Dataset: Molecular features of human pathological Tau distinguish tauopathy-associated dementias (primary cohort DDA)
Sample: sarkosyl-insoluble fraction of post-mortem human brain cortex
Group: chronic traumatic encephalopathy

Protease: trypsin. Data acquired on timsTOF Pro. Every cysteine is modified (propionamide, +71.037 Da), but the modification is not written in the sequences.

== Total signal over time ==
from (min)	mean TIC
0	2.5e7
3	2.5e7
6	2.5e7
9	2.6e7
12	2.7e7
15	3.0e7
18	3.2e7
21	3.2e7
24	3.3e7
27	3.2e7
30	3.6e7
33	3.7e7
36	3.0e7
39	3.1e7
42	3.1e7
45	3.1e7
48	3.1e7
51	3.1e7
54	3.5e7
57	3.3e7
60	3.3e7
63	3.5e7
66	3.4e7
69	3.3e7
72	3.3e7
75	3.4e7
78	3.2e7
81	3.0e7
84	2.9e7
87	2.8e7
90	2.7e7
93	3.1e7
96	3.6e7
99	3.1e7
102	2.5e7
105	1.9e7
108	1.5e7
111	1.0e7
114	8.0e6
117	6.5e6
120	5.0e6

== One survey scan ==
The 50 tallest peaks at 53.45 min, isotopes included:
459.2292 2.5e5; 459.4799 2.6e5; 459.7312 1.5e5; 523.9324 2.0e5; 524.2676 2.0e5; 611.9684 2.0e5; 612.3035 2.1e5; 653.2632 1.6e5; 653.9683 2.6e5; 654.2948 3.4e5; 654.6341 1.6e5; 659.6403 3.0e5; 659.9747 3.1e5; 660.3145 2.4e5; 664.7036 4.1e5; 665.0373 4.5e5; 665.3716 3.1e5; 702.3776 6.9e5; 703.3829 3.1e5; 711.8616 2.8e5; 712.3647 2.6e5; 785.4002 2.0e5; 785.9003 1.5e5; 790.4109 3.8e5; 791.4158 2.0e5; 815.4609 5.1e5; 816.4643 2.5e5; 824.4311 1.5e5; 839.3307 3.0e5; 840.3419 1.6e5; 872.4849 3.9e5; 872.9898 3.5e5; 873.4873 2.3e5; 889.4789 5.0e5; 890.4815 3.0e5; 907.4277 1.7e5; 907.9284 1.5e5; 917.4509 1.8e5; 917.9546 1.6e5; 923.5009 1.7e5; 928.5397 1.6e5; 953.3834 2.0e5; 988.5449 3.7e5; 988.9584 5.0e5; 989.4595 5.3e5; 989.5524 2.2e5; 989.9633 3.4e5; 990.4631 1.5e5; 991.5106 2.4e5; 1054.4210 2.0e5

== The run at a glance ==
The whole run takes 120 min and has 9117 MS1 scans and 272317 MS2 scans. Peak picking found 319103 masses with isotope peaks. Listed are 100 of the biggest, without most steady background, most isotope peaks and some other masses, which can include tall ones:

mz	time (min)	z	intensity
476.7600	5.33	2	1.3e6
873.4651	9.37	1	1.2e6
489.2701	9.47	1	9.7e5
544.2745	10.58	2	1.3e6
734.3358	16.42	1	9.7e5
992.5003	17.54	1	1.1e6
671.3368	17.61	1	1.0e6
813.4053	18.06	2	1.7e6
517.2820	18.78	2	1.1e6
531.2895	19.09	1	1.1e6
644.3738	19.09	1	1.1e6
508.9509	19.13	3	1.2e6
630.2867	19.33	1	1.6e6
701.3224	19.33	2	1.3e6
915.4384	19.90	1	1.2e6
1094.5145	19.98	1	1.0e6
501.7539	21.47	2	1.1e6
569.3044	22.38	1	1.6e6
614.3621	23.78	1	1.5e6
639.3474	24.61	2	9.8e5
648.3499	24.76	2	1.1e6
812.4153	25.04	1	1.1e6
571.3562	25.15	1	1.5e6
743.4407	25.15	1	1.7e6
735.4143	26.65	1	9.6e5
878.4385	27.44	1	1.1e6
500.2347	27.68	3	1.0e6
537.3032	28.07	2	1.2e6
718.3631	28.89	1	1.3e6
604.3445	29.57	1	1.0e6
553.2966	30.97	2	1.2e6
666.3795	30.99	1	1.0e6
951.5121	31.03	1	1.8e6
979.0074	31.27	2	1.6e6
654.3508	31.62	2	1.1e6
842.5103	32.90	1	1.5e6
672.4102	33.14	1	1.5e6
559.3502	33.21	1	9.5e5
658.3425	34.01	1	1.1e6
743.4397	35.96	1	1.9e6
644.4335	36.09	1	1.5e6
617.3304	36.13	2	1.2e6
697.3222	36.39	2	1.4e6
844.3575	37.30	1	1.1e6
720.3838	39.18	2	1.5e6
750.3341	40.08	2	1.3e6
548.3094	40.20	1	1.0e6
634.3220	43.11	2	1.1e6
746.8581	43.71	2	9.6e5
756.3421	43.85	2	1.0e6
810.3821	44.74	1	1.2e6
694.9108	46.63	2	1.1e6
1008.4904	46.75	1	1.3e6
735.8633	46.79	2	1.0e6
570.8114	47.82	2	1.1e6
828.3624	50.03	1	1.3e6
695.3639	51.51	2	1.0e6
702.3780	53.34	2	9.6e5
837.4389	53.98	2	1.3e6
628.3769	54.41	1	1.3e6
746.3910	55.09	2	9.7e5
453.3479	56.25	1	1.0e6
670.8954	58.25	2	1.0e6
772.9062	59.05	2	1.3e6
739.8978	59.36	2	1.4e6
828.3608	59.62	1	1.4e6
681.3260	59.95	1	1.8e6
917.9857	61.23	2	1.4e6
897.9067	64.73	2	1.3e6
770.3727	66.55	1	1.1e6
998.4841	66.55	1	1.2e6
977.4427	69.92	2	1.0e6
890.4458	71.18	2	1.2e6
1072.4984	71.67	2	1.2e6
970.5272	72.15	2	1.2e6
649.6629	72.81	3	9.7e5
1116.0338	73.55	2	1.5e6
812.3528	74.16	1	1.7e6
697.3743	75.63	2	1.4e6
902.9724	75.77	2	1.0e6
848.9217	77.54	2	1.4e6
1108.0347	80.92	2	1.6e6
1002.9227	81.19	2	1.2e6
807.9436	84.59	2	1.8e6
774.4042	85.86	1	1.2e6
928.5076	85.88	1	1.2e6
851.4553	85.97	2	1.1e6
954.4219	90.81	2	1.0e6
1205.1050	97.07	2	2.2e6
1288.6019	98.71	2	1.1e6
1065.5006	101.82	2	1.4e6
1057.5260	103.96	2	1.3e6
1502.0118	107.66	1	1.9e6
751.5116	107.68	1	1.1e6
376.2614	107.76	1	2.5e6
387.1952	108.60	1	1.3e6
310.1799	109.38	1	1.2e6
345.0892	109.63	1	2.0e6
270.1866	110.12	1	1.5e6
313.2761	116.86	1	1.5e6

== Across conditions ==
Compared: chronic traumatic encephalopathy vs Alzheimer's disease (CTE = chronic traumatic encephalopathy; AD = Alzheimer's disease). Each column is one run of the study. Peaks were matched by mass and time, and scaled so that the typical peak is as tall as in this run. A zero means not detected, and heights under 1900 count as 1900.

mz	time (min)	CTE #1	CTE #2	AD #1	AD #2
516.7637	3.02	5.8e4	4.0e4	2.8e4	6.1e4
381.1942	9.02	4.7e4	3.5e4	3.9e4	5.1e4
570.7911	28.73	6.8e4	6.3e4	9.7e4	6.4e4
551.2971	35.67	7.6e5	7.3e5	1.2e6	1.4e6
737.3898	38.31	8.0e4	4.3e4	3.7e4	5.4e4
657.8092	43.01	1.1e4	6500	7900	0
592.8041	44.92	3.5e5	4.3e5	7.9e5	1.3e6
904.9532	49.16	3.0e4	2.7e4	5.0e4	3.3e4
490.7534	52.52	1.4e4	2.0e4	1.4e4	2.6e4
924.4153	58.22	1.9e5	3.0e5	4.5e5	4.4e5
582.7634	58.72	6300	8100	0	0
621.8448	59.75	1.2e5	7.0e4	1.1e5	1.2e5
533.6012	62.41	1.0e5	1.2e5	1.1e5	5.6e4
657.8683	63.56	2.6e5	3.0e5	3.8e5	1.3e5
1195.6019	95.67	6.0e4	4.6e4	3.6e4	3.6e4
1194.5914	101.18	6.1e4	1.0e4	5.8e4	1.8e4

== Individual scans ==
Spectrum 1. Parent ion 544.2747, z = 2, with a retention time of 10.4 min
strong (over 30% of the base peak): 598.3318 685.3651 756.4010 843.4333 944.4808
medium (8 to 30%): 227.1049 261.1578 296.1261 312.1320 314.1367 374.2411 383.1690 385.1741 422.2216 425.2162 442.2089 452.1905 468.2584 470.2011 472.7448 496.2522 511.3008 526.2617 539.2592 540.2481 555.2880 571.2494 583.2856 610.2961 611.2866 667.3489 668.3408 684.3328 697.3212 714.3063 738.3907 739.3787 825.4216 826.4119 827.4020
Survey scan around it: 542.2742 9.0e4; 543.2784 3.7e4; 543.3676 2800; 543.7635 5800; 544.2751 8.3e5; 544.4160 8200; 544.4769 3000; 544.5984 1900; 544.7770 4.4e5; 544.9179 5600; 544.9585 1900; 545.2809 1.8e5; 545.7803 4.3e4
Labelled peaks: 227.1049 (b2-H2O), 261.1578 (y2), 312.1320 (int SSH), 314.1367 (b3-H2O), 374.2411 (y3), 383.1690 (int ASSH), 385.1741 (b4-H2O), 422.2216 (y8 2+), 425.2162 (int SSHL), 472.7448 (y9 2+), 511.3008 (y4), 598.3318 (y5), 667.3489 (y6-H2O), 668.3408 (y6-NH3), 685.3651 (y6), 714.3063 (b7), 738.3907 (y7-H2O), 739.3787 (y7-NH3), 756.4010 (y7), 825.4216 (y8-H2O), 826.4119 (y8-NH3), 843.4333 (y8), 944.4808 (y9)
Putative IDs:
- [+42.0106]-TTSASSHLNK: confident

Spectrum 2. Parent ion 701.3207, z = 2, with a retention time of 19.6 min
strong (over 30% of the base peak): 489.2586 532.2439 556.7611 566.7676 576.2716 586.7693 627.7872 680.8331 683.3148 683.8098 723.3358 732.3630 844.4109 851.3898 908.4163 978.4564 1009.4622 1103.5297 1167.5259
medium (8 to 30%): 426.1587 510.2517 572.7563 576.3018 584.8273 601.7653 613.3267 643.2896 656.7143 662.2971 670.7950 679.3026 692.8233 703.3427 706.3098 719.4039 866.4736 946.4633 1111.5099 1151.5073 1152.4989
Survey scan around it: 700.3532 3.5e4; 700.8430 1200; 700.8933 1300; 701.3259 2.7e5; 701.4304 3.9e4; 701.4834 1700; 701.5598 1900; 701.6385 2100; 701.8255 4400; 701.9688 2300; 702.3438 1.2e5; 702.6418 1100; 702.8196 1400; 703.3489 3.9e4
Labelled peaks: 489.2586 (y4), 576.3018 (y5), 627.7872 (y12 2+), 679.3026 (b7), 706.3098 (y6-NH3), 723.3358 (y6), 844.4109 (y8-CH4SO), 851.3898 (y7), 908.4163 (y8), 1009.4622 (y9), 1103.5297 (y11-CH4SO), 1167.5259 (y11)
Putative IDs:
- FSGTTGQM[+15.9949]SDLNK: confident

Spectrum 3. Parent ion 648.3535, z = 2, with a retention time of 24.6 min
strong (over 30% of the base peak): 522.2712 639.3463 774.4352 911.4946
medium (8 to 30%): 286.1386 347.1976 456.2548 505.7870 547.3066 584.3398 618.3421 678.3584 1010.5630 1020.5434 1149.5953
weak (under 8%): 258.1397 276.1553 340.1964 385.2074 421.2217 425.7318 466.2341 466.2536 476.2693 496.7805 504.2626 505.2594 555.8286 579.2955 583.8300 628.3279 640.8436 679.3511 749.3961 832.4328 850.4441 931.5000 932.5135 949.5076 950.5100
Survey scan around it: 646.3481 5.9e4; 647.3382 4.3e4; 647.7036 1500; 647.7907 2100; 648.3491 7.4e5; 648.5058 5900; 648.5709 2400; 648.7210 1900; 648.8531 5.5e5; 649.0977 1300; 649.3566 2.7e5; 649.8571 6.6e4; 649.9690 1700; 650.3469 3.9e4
Labelled peaks: 258.1397 (a3), 276.1553 (y2), 286.1386 (b3), 347.1976 (y3), 385.2074 (b4), 425.7318 (b9 2+), 456.2548 (y9 2+), 466.2536 (b10-H2O 2+), 496.7805 (y10-H2O 2+), 504.2626 (b5-H2O), 505.7870 (y10 2+), 522.2712 (b5), 547.3066 (y5), 579.2955 (b6), 583.8300 (y12 2+), 618.3421 (y6), 639.3463 (precursor-H2O 2+), 678.3584 (b7), 749.3961 (b8), 774.4352 (y8), 832.4328 (b9-H2O), 850.4441 (b9), 911.4946 (y9), 931.5000 (b10-H2O), 949.5076 (b10), 1010.5630 (y10), 1020.5434 (b11), 1149.5953 (b12)
Putative IDs:
- EGVVHGVATVAEK: confident

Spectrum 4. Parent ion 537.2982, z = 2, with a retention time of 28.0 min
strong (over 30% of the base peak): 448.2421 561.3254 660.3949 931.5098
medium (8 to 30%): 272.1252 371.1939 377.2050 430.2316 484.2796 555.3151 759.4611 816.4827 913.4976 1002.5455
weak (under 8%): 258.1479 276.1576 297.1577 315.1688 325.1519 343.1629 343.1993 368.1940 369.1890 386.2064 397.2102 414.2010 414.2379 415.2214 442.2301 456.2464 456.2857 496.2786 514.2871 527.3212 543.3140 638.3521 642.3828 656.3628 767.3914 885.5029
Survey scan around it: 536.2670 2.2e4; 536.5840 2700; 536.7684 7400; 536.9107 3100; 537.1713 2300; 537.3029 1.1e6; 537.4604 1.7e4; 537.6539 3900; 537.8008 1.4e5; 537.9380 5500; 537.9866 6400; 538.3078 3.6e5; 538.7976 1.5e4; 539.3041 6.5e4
Labelled peaks: 258.1479 (y2-H2O), 272.1252 (int N[+0.9840]GV), 276.1576 (y2), 343.1629 (int AN[+0.9840]GV), 371.1939 (int N[+0.9840]GVV), 377.2050 (y3), 386.2064 (a5), 414.2010 (b5), 415.2214 (int LATE), 430.2316 (y4-H2O), 448.2421 (y4), 543.3140 (y5-H2O), 561.3254 (y5), 642.3828 (y6-H2O), 660.3949 (y6), 759.4611 (y7), 816.4827 (y8), 913.4976 (y9-H2O), 931.5098 (y9), 1002.5455 (y10)
Putative IDs:
- AAN[+0.9840]GVVLATEK: confident

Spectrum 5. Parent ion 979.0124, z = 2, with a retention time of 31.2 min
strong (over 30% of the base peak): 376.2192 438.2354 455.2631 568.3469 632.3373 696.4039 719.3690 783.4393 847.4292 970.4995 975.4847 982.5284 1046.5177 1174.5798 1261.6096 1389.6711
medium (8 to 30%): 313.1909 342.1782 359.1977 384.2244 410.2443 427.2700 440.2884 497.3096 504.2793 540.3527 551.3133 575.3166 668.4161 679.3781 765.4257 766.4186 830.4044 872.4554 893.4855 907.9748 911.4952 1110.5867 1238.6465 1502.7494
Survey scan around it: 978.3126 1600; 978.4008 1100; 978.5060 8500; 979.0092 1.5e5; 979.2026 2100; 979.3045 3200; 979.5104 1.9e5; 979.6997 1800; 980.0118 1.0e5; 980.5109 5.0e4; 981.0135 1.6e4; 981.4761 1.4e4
Labelled peaks: 342.1782 (b4), 359.1977 (y3-NH3), 376.2192 (y3), 384.2244 (int AAQL), 427.2700 (a5), 438.2354 (b5-NH3), 455.2631 (b5), 504.2793 (y4), 540.3527 (a6), 551.3133 (b6-NH3), 568.3469 (b6), 575.3166 (y5), 632.3373 (y6), 679.3781 (b7-NH3), 696.4039 (b7), 719.3690 (y7), 765.4257 (b8-H2O), 766.4186 (b8-NH3), 783.4393 (b8), 830.4044 (y8-NH3), 847.4292 (y8), 872.4554 (y16 2+), 893.4855 (b9-H2O), 907.9748 (y17 2+), 911.4952 (b9), 970.4995 (precursor-NH3 2+), 975.4847 (y9), 982.5284 (b10), 1046.5177 (y10), 1110.5867 (b11), 1174.5798 (y11), 1238.6465 (b12), 1261.6096 (y12), 1389.6711 (y13), 1502.7494 (y14)
Putative IDs:
- AAAQLLQSQAQQSGAQQTK: confident

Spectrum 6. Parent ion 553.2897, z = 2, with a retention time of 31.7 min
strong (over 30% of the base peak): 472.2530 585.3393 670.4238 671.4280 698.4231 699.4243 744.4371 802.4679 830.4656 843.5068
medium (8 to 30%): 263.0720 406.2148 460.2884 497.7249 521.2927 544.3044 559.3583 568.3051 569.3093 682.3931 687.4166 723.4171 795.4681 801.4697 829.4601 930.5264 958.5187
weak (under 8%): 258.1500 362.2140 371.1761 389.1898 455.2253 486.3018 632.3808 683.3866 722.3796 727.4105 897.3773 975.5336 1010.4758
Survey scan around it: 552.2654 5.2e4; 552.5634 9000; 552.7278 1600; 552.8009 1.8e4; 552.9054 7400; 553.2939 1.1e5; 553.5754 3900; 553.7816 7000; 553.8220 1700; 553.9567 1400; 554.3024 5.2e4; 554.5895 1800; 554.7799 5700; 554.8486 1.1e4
Labelled peaks: 263.0720 (b2), 460.2884 (y4), 521.2927 (precursor-CH4SO 2+), 559.3583 (y5), 687.4166 (y6), 727.4105 (y7-NH3), 744.4371 (y7), 843.5068 (y8)
Putative IDs:
- DM[+15.9949]VGQVAITR: confident
Another precursor seems to contribute: RVTDIIMQK [z=2] - 406.2148 (y3), 472.2530 (b4), 585.3393 (b5), 632.3808 (y5), 698.4231 (b6), 829.4601 (b7)

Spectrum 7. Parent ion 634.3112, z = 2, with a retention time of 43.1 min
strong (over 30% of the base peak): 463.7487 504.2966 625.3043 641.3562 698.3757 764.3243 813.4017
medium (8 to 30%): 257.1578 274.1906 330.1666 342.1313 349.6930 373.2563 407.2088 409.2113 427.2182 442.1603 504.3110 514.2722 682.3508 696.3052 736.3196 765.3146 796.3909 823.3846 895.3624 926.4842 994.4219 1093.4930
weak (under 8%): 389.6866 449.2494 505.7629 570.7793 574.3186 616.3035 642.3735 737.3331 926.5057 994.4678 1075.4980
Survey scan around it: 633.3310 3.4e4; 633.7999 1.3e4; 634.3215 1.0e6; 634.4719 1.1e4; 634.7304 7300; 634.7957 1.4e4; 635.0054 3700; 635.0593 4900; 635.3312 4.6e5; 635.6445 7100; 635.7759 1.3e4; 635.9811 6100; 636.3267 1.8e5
Labelled peaks: 257.1578 (y2-NH3), 274.1906 (y2), 330.1666 (int TLD), 342.1313 (b3), 349.6930 (y6 2+), 373.2563 (y3), 407.2088 (y7 2+), 463.7487 (y8 2+), 504.2966 (y4), 505.7629 (y9-NH3 2+), 514.2722 (y9 2+), 625.3043 (precursor-H2O 2+), 641.3562 (y5), 698.3757 (y6), 764.3243 (b7), 796.3909 (y7-NH3), 813.4017 (y7), 895.3624 (b8), 926.4842 (y8), 994.4219 (b9), 1075.4980 (b10-H2O), 1093.4930 (b10)
Putative IDs:
- [-17.0265]-QETLDGHMVVR: confident

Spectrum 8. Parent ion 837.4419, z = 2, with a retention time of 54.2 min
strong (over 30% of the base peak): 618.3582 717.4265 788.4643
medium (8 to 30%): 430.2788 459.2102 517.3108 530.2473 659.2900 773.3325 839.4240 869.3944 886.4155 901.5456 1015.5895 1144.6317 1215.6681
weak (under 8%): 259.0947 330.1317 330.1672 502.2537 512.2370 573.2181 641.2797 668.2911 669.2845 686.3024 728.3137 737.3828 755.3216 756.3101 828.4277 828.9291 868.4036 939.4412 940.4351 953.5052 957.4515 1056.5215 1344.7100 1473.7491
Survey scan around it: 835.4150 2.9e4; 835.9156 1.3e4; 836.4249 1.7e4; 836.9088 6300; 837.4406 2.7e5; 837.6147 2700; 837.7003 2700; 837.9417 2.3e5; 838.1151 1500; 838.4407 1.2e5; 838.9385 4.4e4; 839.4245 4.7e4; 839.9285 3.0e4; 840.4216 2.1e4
Labelled peaks: 259.0947 (int EE), 330.1317 (int EEA), 330.1672 (b3), 430.2788 (y4), 459.2102 (b4), 502.2537 (a5), 512.2370 (b5-H2O), 517.3108 (y5), 530.2473 (b5), 618.3582 (y6), 641.2797 (b6-H2O), 659.2900 (b6), 717.4265 (y7), 737.3828 (y14 2+), 755.3216 (b7-H2O), 756.3101 (b7-NH3), 773.3325 (b7), 788.4643 (y8), 828.4277 (precursor-H2O 2+), 828.9291 (precursor-NH3 2+), 868.4036 (b8-H2O), 869.3944 (b8-NH3), 886.4155 (b8), 901.5456 (y9), 939.4412 (b9-H2O), 940.4351 (b9-NH3), 957.4515 (b9), 1015.5895 (y10), 1056.5215 (b10), 1144.6317 (y11), 1215.6681 (y12), 1344.7100 (y13), 1473.7491 (y14)
Putative IDs:
- TVEEAENIAVTSGVVR: confident

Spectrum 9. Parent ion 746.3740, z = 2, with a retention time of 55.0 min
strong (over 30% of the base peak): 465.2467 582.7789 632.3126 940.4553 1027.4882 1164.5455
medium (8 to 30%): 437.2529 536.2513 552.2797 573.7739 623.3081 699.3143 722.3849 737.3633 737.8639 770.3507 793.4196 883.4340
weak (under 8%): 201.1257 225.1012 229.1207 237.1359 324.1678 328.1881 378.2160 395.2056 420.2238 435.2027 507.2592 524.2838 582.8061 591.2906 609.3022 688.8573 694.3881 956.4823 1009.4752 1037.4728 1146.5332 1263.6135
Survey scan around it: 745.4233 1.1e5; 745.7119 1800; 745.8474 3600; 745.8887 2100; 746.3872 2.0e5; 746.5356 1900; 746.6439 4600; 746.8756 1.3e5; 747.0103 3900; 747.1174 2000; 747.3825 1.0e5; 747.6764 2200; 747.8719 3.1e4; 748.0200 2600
Labelled peaks: 201.1257 (a2), 229.1207 (b2), 237.1359 (int VH), 324.1678 (int VHS), 328.1881 (b3), 395.2056 (int HSGL), 435.2027 (y3), 437.2529 (a4), 465.2467 (b4), 524.2838 (a5), 536.2513 (y4), 552.2797 (b5), 573.7739 (y10-H2O 2+), 582.7789 (y10 2+), 591.2906 (b6-H2O), 609.3022 (b6), 623.3081 (y11-H2O 2+), 632.3126 (y11 2+), 688.8573 (y12 2+), 694.3881 (a7), 699.3143 (y5), 722.3849 (b7), 737.3633 (precursor-H2O 2+), 737.8639 (precursor-NH3 2+), 770.3507 (y6), 793.4196 (b8), 883.4340 (y7), 940.4553 (y8), 956.4823 (b9), 1009.4752 (y9-H2O), 1027.4882 (y9), 1146.5332 (y10-H2O), 1164.5455 (y10), 1263.6135 (y11)
Putative IDs:
- DIVHSGLAYTMER: confident

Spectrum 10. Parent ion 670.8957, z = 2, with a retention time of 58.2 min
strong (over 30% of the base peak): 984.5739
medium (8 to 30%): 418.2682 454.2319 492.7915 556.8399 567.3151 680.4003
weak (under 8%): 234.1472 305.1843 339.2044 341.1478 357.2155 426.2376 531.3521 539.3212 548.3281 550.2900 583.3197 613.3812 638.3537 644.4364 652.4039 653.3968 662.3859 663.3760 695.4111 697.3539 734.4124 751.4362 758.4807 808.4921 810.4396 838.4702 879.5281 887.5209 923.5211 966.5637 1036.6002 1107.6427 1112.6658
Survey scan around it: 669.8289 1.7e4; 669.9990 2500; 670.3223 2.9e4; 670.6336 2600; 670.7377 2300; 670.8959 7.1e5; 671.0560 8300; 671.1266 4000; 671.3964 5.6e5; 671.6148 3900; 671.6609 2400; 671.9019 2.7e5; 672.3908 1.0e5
Labelled peaks: 234.1472 (y2), 305.1843 (y3), 339.2044 (b3-H2O), 341.1478 (int PEN), 357.2155 (b3), 418.2682 (y4), 454.2319 (int PENL), 492.7915 (y9 2+), 531.3521 (y5), 548.3281 (y10-NH3 2+), 556.8399 (y10 2+), 567.3151 (int PENLL), 613.3812 (y11 2+), 644.4364 (y6), 662.3859 (precursor-NH3 2+), 680.4003 (int PENLLL), 697.3539 (b6), 758.4807 (y7), 810.4396 (b7), 887.5209 (y8), 923.5211 (b8), 966.5637 (y9-H2O), 984.5739 (y9), 1036.6002 (b9), 1107.6427 (b10), 1112.6658 (y10)
Putative IDs:
- DLKPENLLLASK: confident

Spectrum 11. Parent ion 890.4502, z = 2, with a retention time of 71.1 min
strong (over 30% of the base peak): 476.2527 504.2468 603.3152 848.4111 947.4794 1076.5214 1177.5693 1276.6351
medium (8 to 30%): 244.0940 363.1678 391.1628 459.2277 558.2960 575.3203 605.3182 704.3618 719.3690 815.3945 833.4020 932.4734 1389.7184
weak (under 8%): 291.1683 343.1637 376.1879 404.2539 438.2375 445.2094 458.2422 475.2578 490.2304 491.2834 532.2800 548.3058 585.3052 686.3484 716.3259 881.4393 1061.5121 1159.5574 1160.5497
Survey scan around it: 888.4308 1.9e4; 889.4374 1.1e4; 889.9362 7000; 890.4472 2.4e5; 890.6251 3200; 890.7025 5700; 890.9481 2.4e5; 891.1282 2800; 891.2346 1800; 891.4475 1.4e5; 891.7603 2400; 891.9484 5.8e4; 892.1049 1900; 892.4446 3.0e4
Labelled peaks: 244.0940 (b3), 291.1683 (y3), 343.1637 (int VEN), 363.1678 (a4), 376.1879 (int DFL), 391.1628 (b4), 404.2539 (y4), 475.2578 (int DFLV), 476.2527 (a5), 491.2834 (y5), 504.2468 (b5), 548.3058 (y6), 575.3203 (a6), 585.3052 (b6-H2O), 603.3152 (b6), 605.3182 (y7), 686.3484 (b7-H2O), 704.3618 (b7), 719.3690 (y8), 815.3945 (b8-H2O), 833.4020 (b8), 848.4111 (y9), 881.4393 (precursor-H2O 2+), 932.4734 (b9), 947.4794 (y10), 1061.5121 (b10), 1076.5214 (y11), 1159.5574 (y12-H2O), 1160.5497 (y12-NH3), 1177.5693 (y12), 1276.6351 (y13), 1389.7184 (y14)
Putative IDs:
- GADFLVTEVENGGSLGSK: confident

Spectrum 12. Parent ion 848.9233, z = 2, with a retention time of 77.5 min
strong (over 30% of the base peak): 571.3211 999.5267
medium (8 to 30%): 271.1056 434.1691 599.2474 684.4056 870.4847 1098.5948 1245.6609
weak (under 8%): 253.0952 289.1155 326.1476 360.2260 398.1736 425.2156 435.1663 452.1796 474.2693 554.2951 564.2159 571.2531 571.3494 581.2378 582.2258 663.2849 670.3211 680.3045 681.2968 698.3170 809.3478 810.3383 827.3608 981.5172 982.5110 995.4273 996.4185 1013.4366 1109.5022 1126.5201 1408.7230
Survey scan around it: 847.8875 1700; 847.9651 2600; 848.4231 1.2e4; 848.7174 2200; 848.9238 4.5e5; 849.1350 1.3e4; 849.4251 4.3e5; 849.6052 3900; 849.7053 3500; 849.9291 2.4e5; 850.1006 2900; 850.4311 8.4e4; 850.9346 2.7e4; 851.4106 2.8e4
Labelled peaks: 271.1056 (b3-H2O), 289.1155 (b3), 326.1476 (int PNN), 360.2260 (y3), 398.1736 (int SYF), 425.2156 (int PNNV), 434.1691 (b4-H2O), 452.1796 (b4), 474.2693 (y4), 554.2951 (y5-NH3), 571.2531 (a5), 571.3211 (y5), 581.2378 (b5-H2O), 582.2258 (b5-NH3), 599.2474 (b5), 670.3211 (a6), 680.3045 (b6-H2O), 681.2968 (b6-NH3), 684.4056 (y6), 698.3170 (b6), 809.3478 (b7-H2O), 810.3383 (b7-NH3), 827.3608 (b7), 870.4847 (y7), 981.5172 (y8-H2O), 982.5110 (y8-NH3), 995.4273 (b8-H2O), 996.4185 (b8-NH3), 999.5267 (y8), 1013.4366 (b8), 1098.5948 (y9), 1109.5022 (b9-NH3), 1126.5201 (b9), 1245.6609 (y10), 1408.7230 (y11)
Putative IDs:
- NSSYFVEWIPNNVK: confident

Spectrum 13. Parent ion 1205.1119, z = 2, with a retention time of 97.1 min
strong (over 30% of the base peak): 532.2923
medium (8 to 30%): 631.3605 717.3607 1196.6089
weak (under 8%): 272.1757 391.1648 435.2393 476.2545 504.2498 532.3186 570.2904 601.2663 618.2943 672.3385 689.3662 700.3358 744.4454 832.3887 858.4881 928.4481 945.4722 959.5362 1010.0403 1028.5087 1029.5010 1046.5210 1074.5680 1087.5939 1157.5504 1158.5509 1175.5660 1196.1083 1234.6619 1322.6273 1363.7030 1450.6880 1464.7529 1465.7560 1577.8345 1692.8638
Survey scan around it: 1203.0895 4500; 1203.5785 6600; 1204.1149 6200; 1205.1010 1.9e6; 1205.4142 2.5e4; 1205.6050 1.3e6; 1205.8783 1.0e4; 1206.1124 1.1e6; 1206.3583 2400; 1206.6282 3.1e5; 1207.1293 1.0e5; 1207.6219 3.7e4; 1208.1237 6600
Labelled peaks: 272.1757 (y2), 391.1648 (b4), 435.2393 (y3), 476.2545 (a5), 504.2498 (b5), 532.2923 (y4), 601.2663 (b6-NH3), 618.2943 (b6), 631.3605 (y5), 689.3662 (a7), 700.3358 (b7-NH3), 717.3607 (b7), 744.4454 (y6), 832.3887 (b8), 858.4881 (y7), 928.4481 (b9-NH3), 945.4722 (b9), 959.5362 (y8), 1010.0403 (y17 2+), 1028.5087 (b10-H2O), 1029.5010 (b10-NH3), 1046.5210 (b10), 1087.5939 (y9), 1157.5504 (b11-H2O), 1158.5509 (b11-NH3), 1175.5660 (b11), 1196.1083 (precursor-H2O 2+), 1196.6089 (precursor-NH3 2+), 1234.6619 (y10), 1322.6273 (b12), 1363.7030 (y11), 1450.6880 (b13), 1464.7529 (y12), 1465.7560 (y12 isotope), 1577.8345 (y13), 1692.8638 (y14)
Putative IDs:
- FDGALNVDLTEFQTNLVPYPR: confident

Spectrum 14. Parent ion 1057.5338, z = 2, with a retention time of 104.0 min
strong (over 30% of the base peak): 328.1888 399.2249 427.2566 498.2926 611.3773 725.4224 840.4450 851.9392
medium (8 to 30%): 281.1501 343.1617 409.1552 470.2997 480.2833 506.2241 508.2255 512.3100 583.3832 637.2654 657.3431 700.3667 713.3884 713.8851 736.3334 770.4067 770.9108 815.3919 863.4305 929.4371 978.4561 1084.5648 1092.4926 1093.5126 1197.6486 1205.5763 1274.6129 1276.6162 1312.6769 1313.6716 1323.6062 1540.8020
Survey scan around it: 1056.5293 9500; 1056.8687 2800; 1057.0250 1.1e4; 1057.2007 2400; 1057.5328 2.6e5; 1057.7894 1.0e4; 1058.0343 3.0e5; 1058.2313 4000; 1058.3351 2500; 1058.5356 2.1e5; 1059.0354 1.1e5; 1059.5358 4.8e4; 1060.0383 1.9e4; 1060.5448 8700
Labelled peaks: 281.1501 (y2), 328.1888 (b3), 343.1617 (int IND), 399.2249 (int DIVA), 409.1552 (int NYM), 427.2566 (b4), 470.2997 (a5), 480.2833 (b5-H2O), 498.2926 (b5), 506.2241 (int DLNY), 508.2255 (int NYMV), 583.3832 (a6), 611.3773 (b6), 700.3667 (int PFIDLN), 725.4224 (b7), 840.4450 (b8), 1084.5648 (b10), 1197.6486 (b11), 1274.6129 (y10), 1312.6769 (b12), 1313.6716 (b12 isotope)
Putative IDs:
- VDIVAINDPFIDLNYMVY: confident

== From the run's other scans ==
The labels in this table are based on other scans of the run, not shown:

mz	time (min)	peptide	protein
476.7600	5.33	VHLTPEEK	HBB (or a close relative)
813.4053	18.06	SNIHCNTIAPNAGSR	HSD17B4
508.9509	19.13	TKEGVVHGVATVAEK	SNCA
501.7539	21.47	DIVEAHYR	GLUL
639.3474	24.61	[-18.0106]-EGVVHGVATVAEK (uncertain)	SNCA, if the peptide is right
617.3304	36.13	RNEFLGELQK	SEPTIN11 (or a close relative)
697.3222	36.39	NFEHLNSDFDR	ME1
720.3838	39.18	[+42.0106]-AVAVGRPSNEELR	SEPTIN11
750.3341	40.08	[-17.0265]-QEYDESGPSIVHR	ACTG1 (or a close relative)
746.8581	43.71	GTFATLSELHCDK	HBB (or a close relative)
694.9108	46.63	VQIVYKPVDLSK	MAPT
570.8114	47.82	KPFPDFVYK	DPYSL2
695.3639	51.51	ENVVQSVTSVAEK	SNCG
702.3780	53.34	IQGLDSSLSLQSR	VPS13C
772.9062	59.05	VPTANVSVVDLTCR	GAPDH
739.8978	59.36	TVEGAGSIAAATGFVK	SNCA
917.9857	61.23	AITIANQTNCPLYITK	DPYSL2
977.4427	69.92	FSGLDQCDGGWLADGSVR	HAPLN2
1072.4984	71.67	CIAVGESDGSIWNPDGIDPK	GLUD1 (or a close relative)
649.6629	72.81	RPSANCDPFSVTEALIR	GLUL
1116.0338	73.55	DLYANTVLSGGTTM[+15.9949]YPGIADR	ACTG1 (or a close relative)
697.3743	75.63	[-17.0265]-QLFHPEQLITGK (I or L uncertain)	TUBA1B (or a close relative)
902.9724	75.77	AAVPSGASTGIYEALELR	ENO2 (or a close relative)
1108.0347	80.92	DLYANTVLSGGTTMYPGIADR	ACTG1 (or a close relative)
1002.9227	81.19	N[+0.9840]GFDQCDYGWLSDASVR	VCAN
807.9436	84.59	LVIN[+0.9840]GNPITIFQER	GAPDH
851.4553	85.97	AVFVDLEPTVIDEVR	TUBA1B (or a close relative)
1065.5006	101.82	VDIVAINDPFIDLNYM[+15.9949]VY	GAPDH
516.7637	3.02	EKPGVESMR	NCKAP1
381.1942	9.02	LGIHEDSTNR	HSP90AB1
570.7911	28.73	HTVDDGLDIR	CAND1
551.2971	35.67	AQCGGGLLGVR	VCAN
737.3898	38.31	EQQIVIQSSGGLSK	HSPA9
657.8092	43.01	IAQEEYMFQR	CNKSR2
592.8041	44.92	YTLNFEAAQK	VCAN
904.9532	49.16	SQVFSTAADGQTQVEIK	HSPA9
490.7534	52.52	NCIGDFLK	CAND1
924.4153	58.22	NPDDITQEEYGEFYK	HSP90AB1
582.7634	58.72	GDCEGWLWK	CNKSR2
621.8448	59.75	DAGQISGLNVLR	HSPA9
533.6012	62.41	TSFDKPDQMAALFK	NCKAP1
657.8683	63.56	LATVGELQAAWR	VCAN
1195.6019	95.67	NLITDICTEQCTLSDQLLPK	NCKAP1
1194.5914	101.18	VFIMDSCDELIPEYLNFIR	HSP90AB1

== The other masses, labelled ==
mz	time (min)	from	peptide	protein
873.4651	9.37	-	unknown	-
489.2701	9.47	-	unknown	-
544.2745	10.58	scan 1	[+42.0106]-TTSASSHLNK	GLUL
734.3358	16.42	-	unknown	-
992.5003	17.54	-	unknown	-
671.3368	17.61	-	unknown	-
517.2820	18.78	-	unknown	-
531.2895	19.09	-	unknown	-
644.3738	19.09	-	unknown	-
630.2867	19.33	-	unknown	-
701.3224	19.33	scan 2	FSGTTGQM[+15.9949]SDLNK	PI4KA
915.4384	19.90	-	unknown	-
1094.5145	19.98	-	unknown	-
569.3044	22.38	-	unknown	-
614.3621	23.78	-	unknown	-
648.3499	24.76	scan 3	EGVVHGVATVAEK	SNCA
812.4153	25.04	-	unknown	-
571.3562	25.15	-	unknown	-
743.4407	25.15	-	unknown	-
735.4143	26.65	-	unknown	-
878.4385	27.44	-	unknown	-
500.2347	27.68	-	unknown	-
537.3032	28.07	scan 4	AAN[+0.9840]GVVLATEK	PSMA2
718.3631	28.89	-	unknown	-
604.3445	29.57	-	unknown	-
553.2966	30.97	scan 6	DM[+15.9949]VGQVAITR	OGDH
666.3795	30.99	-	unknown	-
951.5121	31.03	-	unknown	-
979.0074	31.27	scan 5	AAAQLLQSQAQQSGAQQTK	SEPTIN11
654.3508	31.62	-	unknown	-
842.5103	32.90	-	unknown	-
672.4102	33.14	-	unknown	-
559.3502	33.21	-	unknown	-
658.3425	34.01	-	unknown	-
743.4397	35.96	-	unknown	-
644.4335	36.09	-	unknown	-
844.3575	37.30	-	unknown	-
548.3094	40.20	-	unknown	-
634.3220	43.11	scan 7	[-17.0265]-QETLDGHMVVR	NCAM1
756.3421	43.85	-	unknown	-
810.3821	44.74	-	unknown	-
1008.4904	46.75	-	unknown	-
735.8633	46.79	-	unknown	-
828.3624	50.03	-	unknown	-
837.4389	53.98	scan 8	TVEEAENIAVTSGVVR	SNCG
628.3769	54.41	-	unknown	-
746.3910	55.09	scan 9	DIVHSGLAYTMER	GLUD1
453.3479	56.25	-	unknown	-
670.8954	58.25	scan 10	DLKPENLLLASK	CAMK2A (or a close relative)
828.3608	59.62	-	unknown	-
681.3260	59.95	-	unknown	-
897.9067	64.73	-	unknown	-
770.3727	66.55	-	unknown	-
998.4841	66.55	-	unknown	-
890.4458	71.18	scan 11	GADFLVTEVENGGSLGSK	PKM
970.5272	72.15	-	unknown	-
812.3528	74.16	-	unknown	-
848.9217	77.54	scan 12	NSSYFVEWIPNNVK	TUBB2A (or a close relative)
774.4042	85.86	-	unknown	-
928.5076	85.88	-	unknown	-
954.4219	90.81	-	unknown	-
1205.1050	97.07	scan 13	FDGALNVDLTEFQTNLVPYPR	TUBA1B (or a close relative)
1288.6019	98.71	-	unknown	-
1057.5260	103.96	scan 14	VDIVAINDPFIDLNYMVY	GAPDH
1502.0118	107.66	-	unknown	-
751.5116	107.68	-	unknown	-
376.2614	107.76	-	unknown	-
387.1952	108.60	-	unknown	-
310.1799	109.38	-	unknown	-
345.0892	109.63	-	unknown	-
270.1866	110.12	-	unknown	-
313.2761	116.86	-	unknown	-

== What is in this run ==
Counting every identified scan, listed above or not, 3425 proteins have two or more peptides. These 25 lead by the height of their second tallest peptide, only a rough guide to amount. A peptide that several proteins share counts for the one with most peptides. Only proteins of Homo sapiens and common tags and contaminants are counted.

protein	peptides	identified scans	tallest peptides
Septin-11 (SEPTIN11, Q9NVA2)	104	726	1.6e6 1.5e6 1.2e6
Tubulin alpha-1B chain (TUBA1B, P68363) (or a close relative)	146	1826	2.2e6 1.4e6 1.1e6
Glyceraldehyde-3-phosphate dehydrogenase (GAPDH, P04406)	105	1351	1.8e6 1.4e6 1.3e6
Alpha-synuclein (SNCA, P37840)	32	462	1.8e6 1.4e6 1.2e6
Actin, cytoplasmic 2 (ACTG1, P63261)	134	1592	1.6e6 1.3e6 1.2e6
Dihydropyrimidinase-related protein 2 (DPYSL2, Q16555)	54	1098	1.4e6 1.3e6 1.2e6
Hemoglobin subunit beta (HBB, P68871)	45	470	1.4e6 1.3e6 1.0e6
Glutamine synthetase (GLUL, P15104)	67	495	1.3e6 1.1e6 9.7e5
Calcium/calmodulin-dependent protein kinase type II subunit alpha (CAMK2A, Q9UQM7)	73	441	1.0e6 1.0e6 9.1e5
Gamma-synuclein (SNCG, O76070)	53	436	1.3e6 1.0e6 8.9e5
Fructose-bisphosphate aldolase C (ALDOC, P09972)	61	479	1.1e6 9.8e5 5.4e5
Glutamate dehydrogenase 1, mitochondrial (GLUD1, P00367)	143	1170	1.2e6 9.7e5 8.7e5
Pyruvate kinase PKM (PKM, P14618)	120	1151	1.2e6 9.4e5 9.0e5
Spectrin alpha chain, non-erythrocytic 1 (SPTAN1, Q13813)	433	2372	9.3e5 9.2e5 8.1e5
Creatine kinase B-type (CKB, P12277)	75	688	1.1e6 9.0e5 8.8e5
Tubulin beta-2A chain (TUBB2A, Q13885)	137	1053	1.4e6 8.8e5 8.1e5
Microtubule-associated protein tau (MAPT, P10636)	124	882	1.1e6 8.7e5 7.7e5
L-lactate dehydrogenase B chain (LDHB, P07195)	55	359	9.4e5 8.6e5 7.3e5
Tubulin beta-4A chain (TUBB4A, P04350)	15	118	8.4e5 8.4e5 3.3e5
Septin-7 (SEPTIN7, Q16181)	97	760	8.7e5 8.3e5 7.2e5
14-3-3 protein zeta/delta (YWHAZ, P63104)	33	181	9.3e5 7.9e5 7.5e5
Versican core protein (VCAN, P13611)	65	326	1.2e6 7.6e5 5.6e5
Beta-synuclein (SNCB, Q16143)	18	168	7.6e5 7.4e5 2.0e5
Catenin delta-2 (CTNND2, Q9UQB3)	33	59	7.8e5 7.4e5 7.3e4
Tubulin alpha-1A chain (TUBA1A, Q71U36) (or a close relative)	5	58	7.5e5 7.4e5 4.5e4

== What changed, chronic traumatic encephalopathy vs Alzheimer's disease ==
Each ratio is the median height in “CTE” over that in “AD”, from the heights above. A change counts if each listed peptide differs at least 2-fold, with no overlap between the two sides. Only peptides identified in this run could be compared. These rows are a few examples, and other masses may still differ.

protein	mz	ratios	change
Connector enhancer of kinase suppressor of ras 2 (CNKSR2, Q8WXI2)	657.8092, 582.7634	1.8, over 3.8	no clear difference
Nck-associated protein 1 (NCKAP1, Q9Y2A7)	533.6012, 1195.6019, 516.7637	1.3, 1.47, 1.1	no clear difference
Heat shock protein HSP 90-beta (HSP90AB1, P08238)	924.4153, 1194.5914, 381.1942	0.55, 0.93, 0.91	no clear difference
Cullin-associated NEDD8-dissociated protein 1 (CAND1, Q86VP6)	570.7911, 490.7534	0.81, 0.85	no clear difference
Stress-70 protein, mitochondrial (HSPA9, P38646)	621.8448, 737.3898, 904.9532	0.83, 1.4, 0.69	no clear difference
Versican core protein (VCAN, P13611)	551.2971, 592.8041, 657.8683	0.57, 0.37, 1.1	no clear difference